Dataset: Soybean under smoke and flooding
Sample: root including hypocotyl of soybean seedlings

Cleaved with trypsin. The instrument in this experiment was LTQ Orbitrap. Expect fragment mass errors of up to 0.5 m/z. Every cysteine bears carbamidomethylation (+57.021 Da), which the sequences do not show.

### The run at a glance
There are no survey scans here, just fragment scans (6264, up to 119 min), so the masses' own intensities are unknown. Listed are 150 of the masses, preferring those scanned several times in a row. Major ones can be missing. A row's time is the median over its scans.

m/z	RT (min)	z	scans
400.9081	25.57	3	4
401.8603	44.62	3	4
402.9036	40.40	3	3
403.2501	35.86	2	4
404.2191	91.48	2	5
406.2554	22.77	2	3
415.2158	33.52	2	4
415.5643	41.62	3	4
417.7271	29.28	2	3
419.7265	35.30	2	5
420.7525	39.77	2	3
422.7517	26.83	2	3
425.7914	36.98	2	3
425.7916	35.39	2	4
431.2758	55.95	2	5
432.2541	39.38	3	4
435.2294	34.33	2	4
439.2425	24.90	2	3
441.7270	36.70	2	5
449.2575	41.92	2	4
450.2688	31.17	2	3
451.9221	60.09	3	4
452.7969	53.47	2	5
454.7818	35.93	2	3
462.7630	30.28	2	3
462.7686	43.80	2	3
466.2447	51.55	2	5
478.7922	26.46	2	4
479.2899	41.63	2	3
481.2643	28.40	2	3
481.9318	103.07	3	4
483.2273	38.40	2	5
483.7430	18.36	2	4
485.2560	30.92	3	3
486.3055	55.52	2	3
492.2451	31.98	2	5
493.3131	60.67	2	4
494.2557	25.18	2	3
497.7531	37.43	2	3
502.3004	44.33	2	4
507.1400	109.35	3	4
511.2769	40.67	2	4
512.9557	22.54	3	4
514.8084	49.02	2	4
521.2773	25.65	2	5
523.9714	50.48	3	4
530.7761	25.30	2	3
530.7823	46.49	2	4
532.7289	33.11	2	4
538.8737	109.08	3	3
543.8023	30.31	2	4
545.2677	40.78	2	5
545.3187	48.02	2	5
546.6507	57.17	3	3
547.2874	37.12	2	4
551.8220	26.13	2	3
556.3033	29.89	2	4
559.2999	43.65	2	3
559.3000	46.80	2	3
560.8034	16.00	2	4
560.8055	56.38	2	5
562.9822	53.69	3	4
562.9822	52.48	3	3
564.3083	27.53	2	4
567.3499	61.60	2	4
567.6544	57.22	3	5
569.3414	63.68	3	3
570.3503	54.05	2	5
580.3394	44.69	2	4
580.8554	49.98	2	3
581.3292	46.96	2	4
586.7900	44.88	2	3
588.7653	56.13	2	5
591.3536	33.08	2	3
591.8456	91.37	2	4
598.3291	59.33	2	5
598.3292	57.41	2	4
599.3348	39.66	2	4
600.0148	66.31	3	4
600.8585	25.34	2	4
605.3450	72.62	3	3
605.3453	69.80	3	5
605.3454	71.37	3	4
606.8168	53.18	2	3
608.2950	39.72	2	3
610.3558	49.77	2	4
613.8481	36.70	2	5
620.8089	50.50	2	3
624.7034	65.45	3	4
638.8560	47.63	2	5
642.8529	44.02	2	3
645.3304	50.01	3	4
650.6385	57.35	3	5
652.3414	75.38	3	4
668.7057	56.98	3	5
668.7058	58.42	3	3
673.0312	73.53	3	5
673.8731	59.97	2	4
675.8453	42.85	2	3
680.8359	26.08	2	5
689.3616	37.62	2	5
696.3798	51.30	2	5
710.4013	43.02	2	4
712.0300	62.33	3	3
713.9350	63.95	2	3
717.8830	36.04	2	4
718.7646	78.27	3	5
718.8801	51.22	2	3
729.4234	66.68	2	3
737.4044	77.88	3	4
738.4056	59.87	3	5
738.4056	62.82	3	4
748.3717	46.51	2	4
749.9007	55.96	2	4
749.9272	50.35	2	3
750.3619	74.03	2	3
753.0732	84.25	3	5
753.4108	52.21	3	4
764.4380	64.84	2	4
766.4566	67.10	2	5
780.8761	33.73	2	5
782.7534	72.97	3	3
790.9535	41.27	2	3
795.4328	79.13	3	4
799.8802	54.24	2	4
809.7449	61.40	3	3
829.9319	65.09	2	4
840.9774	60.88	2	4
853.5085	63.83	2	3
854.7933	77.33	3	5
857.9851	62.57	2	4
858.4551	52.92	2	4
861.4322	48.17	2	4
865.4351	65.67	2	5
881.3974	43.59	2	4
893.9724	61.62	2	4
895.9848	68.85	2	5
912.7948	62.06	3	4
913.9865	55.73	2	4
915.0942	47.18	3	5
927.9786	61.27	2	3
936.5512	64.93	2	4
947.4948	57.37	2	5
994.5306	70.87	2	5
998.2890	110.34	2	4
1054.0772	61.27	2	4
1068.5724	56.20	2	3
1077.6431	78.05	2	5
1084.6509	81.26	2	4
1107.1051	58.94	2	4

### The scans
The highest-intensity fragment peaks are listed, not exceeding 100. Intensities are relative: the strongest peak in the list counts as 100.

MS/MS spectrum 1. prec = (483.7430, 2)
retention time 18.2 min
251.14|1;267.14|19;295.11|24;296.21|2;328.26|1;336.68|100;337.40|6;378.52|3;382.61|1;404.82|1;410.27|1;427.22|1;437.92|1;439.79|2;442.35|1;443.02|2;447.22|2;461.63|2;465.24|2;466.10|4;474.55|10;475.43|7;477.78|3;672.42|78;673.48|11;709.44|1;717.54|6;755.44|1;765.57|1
Annotated peaks:
267.14 a2
295.11 b2
336.68 y6++
474.55 precursor-H2O++
672.42 y6
673.48 y6 isotope
ID: FFPQNSAR - fairly high, 90%

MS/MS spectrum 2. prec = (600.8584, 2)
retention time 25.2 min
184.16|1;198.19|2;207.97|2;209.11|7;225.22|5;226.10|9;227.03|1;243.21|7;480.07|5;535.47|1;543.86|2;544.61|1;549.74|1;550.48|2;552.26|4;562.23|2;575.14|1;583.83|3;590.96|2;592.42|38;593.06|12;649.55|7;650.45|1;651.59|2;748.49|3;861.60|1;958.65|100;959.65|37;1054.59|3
Annotated peaks:
225.22 b2-H2O
226.10 b2-NH3
243.21 b2
480.07 y8++
550.48 y4
552.26 b5
649.55 y5
650.45 y5 isotope
651.59 b6
748.49 y6
958.65 y8
959.65 y8 isotope
1054.59 b9
ID: NKPLVVQFQK - high, 99%

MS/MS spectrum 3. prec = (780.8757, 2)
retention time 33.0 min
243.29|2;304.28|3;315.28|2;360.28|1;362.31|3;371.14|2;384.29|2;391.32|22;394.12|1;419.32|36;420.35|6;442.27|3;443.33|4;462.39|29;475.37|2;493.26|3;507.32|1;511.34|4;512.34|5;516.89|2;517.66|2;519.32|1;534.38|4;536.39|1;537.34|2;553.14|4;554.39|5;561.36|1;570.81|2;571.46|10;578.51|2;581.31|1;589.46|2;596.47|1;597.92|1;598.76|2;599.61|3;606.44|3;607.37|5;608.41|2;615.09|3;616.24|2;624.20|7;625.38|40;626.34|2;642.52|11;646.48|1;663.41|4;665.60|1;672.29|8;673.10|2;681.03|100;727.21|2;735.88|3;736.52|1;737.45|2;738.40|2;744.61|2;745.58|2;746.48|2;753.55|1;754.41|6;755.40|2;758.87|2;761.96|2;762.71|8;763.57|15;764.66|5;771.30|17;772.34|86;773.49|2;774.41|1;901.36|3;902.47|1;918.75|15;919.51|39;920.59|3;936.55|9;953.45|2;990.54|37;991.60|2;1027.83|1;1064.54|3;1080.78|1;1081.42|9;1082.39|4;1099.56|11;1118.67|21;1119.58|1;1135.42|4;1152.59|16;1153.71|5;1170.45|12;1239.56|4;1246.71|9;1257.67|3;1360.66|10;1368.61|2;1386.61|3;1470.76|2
Annotated peaks:
304.28 y2
391.32 y3
443.33 b4
462.39 y4
554.39 b5-NH3
571.46 b5
607.37 y5-H2O
625.38 y5
626.34 y5 isotope
642.52 b6
681.03 y11++
754.41 y6-H2O
919.51 y7
920.59 y7 isotope
936.55 b8
990.54 y8
991.60 y8 isotope
1099.56 b9
1118.67 y9
1119.58 y9 isotope
1152.59 b10-H2O
1170.45 b10
1246.71 y10
1257.67 b11
1360.66 y11
1368.61 b12-H2O
1386.61 b12
ID: TVNQQAFFYASER - high, 99%

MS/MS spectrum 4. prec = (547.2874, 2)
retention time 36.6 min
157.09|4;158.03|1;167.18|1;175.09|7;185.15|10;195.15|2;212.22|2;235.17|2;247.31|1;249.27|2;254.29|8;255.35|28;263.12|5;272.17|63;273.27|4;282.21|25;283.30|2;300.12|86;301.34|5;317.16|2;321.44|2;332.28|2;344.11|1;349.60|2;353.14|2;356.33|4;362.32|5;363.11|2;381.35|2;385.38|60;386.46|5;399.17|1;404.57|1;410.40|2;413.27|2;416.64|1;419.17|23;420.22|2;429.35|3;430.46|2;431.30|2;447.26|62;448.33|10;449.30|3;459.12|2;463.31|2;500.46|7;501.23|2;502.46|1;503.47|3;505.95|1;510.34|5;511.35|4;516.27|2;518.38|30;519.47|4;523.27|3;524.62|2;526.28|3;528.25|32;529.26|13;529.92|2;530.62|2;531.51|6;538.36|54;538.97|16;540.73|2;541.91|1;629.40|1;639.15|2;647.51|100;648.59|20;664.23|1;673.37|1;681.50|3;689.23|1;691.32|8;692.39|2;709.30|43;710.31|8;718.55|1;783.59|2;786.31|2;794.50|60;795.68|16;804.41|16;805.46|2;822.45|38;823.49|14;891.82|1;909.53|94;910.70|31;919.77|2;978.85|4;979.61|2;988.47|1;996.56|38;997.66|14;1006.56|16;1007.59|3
Annotated peaks:
175.09 y1
185.15 b2
254.29 y2-H2O
272.17 y2 or a3
282.21 b3-H2O
300.12 b3
385.38 y3
386.46 y3 isotope
429.35 b4-H2O
447.26 b4
448.33 b4 isotope
528.25 b5-H2O
529.26 b5-H2O isotope
538.36 precursor-H2O++
647.51 y5
648.59 y5 isotope
691.32 b6-H2O
692.39 b6-H2O isotope
709.30 b6
710.31 b6 isotope
794.50 y6
795.68 y6 isotope
804.41 b7-H2O
805.46 b7-H2O isotope
822.45 b7
823.49 b7 isotope
909.53 y7
910.70 y7 isotope
996.56 y8
997.66 y8 isotope
ID: PSDFVYLPR - high, 99%

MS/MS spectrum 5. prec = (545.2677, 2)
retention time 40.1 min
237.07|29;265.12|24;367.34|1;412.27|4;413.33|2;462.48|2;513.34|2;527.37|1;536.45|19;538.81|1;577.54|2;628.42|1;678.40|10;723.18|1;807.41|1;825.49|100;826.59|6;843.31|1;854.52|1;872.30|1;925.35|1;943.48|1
Annotated peaks:
237.07 a2
265.12 b2
412.27 b3
513.34 b4
536.45 precursor-H2O++
577.54 y5
678.40 y6
825.49 y7
826.59 y7 isotope
943.48 b8
ID: TYFTDMLAK - high, 99%

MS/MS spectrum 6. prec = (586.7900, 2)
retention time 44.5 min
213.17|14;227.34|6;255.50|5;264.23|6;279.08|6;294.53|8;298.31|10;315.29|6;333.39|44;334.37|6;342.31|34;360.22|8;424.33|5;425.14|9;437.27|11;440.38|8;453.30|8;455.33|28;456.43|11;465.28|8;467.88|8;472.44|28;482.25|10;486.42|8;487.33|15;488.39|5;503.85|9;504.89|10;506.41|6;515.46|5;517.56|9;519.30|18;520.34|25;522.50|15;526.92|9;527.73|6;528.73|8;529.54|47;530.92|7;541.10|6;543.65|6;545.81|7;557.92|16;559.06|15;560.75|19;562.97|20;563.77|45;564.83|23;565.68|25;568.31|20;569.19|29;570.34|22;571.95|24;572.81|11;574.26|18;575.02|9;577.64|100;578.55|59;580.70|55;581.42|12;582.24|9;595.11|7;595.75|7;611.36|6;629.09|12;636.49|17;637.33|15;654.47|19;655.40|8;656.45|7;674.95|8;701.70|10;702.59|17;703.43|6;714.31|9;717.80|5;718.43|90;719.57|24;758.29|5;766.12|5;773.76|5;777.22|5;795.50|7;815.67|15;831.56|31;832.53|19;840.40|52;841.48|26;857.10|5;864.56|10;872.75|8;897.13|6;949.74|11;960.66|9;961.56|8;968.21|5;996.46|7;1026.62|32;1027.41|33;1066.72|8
Annotated peaks:
213.17 b2
315.29 y2-H2O
333.39 y2
342.31 b3
437.27 b4-H2O
455.33 b4
456.43 b4 isotope
519.30 y3
529.54 y8++
577.64 precursor-H2O++
636.49 b6-H2O
654.47 b6
655.40 b6 isotope
718.43 y5
719.57 y5 isotope
831.56 y6
832.53 y6 isotope
840.40 b7
841.48 b7 isotope
960.66 y7
1026.62 b8
ID: DPELQAWWK - high, 99%

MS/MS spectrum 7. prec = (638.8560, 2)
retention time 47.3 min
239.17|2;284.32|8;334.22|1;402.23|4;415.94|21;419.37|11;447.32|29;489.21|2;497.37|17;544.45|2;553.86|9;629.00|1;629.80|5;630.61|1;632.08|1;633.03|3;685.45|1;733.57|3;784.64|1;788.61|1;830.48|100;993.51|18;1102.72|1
Annotated peaks:
284.32 b3
402.23 y3
415.94 y7++
419.37 a4
447.32 b4
497.37 y8++
544.45 b5
553.86 y9++
629.80 precursor-H2O++
733.57 y6
788.61 b7
830.48 y7
993.51 y8
1102.72 b10
ID: GLIYPPFSNIR - high, 99%

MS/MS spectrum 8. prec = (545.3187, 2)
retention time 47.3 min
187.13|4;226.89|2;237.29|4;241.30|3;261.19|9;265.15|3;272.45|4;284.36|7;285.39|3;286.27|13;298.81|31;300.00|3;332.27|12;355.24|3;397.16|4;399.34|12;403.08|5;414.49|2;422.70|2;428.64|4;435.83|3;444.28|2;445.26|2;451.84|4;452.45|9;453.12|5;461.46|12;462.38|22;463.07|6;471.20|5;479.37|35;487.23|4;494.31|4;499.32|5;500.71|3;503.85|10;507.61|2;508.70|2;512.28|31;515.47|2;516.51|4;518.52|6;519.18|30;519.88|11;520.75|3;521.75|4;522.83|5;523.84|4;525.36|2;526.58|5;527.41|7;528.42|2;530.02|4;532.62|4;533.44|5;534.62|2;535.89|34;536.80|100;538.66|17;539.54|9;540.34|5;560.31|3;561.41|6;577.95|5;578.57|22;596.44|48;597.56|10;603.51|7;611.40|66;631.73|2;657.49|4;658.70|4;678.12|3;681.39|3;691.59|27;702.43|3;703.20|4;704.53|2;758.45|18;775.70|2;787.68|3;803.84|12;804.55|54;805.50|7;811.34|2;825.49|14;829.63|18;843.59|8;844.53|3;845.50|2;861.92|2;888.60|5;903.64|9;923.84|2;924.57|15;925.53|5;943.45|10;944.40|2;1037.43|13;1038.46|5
Annotated peaks:
187.13 b2
261.19 y2
286.27 b3
332.27 y3
399.34 b4
452.45 y8++
461.46 y4-H2O
462.38 y4-NH3
479.37 y4
494.31 b5-H2O
512.28 b5
536.80 precursor-H2O++
561.41 y5-NH3
578.57 y5
611.40 b6
691.59 y6
758.45 b7
804.55 y7
805.50 y7 isotope
829.63 b8
903.64 y8
943.45 b9
944.40 b9 isotope
ID: DAVLLVFANK - high, 99%

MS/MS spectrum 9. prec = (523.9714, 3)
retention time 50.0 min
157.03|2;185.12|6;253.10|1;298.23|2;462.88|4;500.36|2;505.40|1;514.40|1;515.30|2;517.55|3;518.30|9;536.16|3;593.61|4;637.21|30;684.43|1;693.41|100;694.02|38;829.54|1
Annotated peaks:
157.03 a2
185.12 b2
298.23 b3
462.88 y12+++
518.30 precursor-H2O+++
536.16 y9++
593.61 y10++
637.21 y11++
693.41 y12++
ID: ALLSDPVFRPLVDK - fairly high, 90%

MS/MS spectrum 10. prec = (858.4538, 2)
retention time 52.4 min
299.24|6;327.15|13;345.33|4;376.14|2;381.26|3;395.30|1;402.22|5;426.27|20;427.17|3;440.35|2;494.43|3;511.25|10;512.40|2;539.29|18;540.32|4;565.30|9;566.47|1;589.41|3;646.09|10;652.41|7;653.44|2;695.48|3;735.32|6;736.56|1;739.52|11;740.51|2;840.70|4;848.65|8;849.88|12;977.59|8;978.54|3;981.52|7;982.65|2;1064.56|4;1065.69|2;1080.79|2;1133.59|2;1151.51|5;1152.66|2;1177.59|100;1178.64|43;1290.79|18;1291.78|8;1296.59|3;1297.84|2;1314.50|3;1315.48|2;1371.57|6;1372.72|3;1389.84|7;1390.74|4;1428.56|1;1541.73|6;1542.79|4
Annotated peaks:
299.24 a2
327.15 b2
345.33 y3
402.22 y4
426.27 b3
427.17 b3 isotope
511.25 a4
539.29 b4
540.32 b4 isotope
565.30 y5
566.47 y5 isotope
589.41 y11++
646.09 y12++
652.41 y6
653.44 y6 isotope
695.48 y13++
735.32 b6
739.52 y7
740.51 y7 isotope
848.65 b7
977.59 b8
978.54 b8 isotope
981.52 y9
982.65 y9 isotope
1064.56 b9
1065.69 b9 isotope
1133.59 b10-H2O
1151.51 b10
1152.66 b10 isotope
1177.59 y11
1178.64 y11 isotope
1290.79 y12
1291.78 y12 isotope
1296.59 b11-H2O
1314.50 b11
1315.48 b11 isotope
1371.57 b12
1389.84 y13
1390.74 y13 isotope
1541.73 b14
1542.79 b14 isotope
ID: YYVLPVIESSYGGIR - high, 99%

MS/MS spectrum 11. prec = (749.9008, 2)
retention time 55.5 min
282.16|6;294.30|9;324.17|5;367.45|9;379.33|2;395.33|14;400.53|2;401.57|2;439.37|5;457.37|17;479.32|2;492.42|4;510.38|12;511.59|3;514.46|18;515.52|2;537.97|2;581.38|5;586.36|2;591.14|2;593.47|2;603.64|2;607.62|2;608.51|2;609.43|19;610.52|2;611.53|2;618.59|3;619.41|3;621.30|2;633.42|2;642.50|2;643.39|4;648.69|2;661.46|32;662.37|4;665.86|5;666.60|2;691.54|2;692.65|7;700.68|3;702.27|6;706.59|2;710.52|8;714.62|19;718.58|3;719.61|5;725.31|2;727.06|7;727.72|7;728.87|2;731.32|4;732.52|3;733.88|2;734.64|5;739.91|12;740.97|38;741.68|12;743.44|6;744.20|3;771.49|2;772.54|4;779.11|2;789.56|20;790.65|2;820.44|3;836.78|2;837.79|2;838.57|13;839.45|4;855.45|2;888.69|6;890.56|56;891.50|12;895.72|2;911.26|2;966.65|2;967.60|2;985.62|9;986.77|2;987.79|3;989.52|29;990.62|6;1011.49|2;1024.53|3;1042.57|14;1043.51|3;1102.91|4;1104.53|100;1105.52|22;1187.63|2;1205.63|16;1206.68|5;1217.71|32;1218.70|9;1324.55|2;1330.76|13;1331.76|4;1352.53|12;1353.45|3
Annotated peaks:
294.30 y2
367.45 a4
395.33 b4
439.37 y3-H2O
457.37 y3
492.42 b5-H2O
510.38 b5
514.46 y4
515.52 y4 isotope
609.43 b6
610.52 b6 isotope
643.39 y5-H2O
661.46 y5
662.37 y5 isotope
710.52 b7
714.62 y12++
740.97 precursor-H2O++
772.54 y6-NH3
789.56 y6
790.65 y6 isotope
820.44 b8-H2O
838.57 b8
839.45 b8 isotope
890.56 y7
891.50 y7 isotope
967.60 b9-H2O
985.62 b9
986.77 b9 isotope
989.52 y8
990.62 y8 isotope
1042.57 b10
1043.51 b10 isotope
1104.53 y9
1105.52 y9 isotope
1187.63 b11-H2O
1205.63 b11
1206.68 b11 isotope
1217.71 y10
1218.70 y10 isotope
1330.76 y11
1331.76 y11 isotope
ID: APLLDVTQFGYFK - medium, 75%; APLIDVTQFGYFK - very low, 25%

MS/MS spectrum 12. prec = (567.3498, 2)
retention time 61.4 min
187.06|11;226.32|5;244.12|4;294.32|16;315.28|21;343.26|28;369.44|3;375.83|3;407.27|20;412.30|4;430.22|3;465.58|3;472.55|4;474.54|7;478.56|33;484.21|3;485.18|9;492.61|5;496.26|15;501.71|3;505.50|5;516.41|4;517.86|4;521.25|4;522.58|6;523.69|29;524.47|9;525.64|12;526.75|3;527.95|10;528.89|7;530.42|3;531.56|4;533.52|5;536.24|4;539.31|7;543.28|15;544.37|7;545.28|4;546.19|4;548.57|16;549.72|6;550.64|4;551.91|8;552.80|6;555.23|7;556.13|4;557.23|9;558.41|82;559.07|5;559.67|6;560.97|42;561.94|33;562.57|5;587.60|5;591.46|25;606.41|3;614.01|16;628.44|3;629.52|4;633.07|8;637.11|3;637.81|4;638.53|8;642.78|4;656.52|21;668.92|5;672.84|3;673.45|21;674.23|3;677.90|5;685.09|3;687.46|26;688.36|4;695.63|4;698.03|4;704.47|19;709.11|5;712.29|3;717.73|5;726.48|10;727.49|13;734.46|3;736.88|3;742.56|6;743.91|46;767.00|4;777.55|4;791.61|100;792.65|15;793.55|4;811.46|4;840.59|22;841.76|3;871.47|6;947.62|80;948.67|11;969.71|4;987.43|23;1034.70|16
Annotated peaks:
187.06 b2
226.32 b3-H2O
244.12 b3
294.32 y2
315.28 a4
343.26 b4
407.27 y3
412.30 b5-H2O
430.22 b5
478.56 y4
543.28 b6
544.37 b6 isotope
558.41 precursor-H2O++
591.46 y5
638.53 b7-H2O
656.52 b7
687.46 y6-NH3
688.36 y6-NH3 isotope
704.47 y6
727.49 b8
791.61 y7
792.65 y7 isotope
840.59 b9
841.76 b9 isotope
947.62 y9
948.67 y9 isotope
969.71 b10-H2O
987.43 b10
1034.70 y10
ID: VSGVSLLALFK - high, 99%

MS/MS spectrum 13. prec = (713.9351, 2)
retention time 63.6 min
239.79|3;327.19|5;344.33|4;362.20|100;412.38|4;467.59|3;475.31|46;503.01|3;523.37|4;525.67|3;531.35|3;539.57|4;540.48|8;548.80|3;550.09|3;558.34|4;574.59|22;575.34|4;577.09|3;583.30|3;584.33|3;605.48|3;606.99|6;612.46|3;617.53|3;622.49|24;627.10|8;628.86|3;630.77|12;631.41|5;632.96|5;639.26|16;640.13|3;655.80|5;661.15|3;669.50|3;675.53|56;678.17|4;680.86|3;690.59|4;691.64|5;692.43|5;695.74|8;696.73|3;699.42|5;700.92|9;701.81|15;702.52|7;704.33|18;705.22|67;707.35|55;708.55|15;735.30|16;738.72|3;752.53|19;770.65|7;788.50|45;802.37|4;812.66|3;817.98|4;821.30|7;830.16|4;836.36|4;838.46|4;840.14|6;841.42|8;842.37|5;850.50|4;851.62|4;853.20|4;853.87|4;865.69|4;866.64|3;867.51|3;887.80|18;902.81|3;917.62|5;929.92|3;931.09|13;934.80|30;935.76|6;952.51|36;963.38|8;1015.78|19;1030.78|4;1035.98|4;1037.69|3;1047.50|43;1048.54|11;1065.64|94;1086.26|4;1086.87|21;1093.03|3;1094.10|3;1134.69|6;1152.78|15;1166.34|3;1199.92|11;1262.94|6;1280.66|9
Annotated peaks:
344.33 y3-H2O
362.20 y3
412.38 b4
475.31 y4
523.37 b5-NH3
540.48 b5
574.59 y5
622.49 b6-NH3
639.26 b6
640.13 b6 isotope
675.53 y6
705.22 precursor-H2O++
752.53 b7
788.50 y7
887.80 y8
934.80 b9-H2O
952.51 b9
1015.78 y9
1065.64 b10
1086.87 y10
1134.69 b11-H2O
1152.78 b11
1199.92 y11
1262.94 b12-H2O
1280.66 b12
ID: LNIAQVLTVISQK - high, 99%

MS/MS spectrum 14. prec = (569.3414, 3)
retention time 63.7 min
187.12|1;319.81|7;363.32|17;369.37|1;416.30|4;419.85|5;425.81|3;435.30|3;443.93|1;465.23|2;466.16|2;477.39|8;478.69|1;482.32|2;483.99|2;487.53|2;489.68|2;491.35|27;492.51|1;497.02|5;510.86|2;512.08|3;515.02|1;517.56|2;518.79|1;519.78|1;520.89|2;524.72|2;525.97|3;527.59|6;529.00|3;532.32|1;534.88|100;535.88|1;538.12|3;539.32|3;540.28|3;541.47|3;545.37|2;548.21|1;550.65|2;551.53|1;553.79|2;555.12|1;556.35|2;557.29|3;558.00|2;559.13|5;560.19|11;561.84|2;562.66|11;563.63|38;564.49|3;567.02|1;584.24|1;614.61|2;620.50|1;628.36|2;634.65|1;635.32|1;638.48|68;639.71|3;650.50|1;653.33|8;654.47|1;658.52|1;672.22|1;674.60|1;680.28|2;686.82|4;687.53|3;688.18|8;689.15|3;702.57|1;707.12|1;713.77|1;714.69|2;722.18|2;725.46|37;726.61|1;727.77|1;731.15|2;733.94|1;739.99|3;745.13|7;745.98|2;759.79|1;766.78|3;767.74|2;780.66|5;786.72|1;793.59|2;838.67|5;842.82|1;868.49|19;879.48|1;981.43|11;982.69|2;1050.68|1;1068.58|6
Annotated peaks:
363.32 y7++
419.85 y8++
483.99 y9++
491.35 b9++
527.59 y10++
534.88 b10++
541.47 y5
563.63 precursor-H2O+++
638.48 y6
653.33 b6
654.47 b6 isotope
725.46 y7
726.61 y7 isotope
780.66 b15++
838.67 y8
868.49 b8
981.43 b9
1068.58 b10
ID: LPTDILSQISPLPALK - fairly high, 90%

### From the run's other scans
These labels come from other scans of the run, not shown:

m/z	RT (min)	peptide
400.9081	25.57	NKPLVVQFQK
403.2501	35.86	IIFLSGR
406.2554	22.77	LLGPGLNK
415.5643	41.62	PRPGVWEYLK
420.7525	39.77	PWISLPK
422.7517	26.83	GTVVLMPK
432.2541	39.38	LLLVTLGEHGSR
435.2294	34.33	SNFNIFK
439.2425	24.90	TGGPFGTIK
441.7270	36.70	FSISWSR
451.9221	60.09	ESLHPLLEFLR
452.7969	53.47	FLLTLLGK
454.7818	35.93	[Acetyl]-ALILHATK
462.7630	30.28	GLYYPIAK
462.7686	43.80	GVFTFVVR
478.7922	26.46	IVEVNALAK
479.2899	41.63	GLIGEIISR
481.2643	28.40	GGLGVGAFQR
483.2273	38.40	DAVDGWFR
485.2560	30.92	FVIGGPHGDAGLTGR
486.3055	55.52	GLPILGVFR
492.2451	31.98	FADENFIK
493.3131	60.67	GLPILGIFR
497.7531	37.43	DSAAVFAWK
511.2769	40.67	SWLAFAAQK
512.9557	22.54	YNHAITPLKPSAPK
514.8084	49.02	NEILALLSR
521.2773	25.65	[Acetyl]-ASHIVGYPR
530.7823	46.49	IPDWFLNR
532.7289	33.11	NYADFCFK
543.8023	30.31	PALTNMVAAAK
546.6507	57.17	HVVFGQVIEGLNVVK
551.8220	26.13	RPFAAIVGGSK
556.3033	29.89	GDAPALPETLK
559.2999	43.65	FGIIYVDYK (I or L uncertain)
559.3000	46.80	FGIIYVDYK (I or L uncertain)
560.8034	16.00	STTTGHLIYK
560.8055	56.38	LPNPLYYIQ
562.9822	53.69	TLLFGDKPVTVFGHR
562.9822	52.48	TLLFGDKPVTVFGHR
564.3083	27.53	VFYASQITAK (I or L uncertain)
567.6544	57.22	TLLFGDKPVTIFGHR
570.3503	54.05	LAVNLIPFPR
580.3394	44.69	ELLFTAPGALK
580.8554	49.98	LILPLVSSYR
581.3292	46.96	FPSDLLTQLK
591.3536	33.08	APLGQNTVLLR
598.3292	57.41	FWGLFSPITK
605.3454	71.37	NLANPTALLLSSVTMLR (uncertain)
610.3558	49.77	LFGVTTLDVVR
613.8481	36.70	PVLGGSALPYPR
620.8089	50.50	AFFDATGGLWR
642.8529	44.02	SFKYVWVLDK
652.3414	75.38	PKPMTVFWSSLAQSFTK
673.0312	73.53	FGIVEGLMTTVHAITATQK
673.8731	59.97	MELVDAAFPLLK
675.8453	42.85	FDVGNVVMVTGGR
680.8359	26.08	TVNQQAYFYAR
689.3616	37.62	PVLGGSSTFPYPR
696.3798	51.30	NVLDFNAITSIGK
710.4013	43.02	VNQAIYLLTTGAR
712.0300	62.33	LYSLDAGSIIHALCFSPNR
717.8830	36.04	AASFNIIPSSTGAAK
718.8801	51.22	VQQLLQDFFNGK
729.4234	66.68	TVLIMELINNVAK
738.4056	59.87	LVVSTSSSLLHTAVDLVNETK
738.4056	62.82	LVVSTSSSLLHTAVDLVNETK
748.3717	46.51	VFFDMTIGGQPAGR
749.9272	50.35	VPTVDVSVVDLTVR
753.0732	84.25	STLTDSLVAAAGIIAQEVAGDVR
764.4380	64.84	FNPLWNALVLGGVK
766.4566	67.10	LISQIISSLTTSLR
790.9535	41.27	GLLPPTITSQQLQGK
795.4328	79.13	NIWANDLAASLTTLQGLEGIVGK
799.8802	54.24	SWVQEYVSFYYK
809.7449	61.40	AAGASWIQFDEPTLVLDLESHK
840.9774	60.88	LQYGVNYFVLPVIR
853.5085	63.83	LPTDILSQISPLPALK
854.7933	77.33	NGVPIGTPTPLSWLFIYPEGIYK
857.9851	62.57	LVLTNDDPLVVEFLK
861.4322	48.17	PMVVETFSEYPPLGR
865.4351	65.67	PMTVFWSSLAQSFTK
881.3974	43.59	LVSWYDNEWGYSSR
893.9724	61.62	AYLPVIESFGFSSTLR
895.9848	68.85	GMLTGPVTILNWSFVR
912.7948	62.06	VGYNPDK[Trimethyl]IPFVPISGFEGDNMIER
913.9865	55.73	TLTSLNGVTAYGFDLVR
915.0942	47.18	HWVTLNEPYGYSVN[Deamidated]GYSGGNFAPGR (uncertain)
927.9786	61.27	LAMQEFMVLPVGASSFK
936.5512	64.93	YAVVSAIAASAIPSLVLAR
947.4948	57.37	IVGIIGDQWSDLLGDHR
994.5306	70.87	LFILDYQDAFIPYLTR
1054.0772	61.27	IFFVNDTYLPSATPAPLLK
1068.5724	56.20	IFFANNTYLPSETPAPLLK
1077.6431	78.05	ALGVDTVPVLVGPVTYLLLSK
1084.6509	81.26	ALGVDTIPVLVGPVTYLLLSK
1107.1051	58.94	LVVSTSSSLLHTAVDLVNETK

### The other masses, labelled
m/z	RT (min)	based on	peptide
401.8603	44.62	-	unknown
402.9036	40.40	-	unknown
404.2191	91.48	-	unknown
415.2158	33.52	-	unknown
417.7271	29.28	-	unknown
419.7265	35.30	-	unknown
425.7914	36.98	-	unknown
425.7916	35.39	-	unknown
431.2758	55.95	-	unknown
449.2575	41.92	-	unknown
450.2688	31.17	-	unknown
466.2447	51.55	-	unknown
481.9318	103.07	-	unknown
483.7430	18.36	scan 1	FFPQNSAR
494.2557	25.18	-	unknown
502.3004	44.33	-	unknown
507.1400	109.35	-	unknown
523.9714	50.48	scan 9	ALLSDPVFRPLVDK
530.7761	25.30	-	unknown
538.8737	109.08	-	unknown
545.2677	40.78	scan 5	TYFTDMLAK
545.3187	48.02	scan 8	DAVLLVFANK
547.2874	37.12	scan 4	PSDFVYLPR
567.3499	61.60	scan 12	VSGVSLLALFK
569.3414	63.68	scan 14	LPTDILSQISPLPALK
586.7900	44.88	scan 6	DPELQAWWK
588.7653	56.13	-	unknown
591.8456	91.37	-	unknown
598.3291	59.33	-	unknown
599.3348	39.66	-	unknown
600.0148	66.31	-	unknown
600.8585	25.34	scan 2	NKPLVVQFQK
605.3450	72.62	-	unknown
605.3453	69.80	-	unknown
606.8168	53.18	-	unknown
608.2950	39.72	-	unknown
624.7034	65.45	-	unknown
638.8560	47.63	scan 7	GLIYPPFSNIR
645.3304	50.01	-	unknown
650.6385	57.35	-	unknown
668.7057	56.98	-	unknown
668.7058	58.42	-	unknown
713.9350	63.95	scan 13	LNIAQVLTVISQK
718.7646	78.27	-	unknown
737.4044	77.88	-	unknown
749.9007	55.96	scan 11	APLLDVTQFGYFK (I or L uncertain)
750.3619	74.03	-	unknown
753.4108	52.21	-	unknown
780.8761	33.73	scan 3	TVNQQAFFYASER
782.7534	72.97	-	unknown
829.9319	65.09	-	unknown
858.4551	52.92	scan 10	YYVLPVIESSYGGIR
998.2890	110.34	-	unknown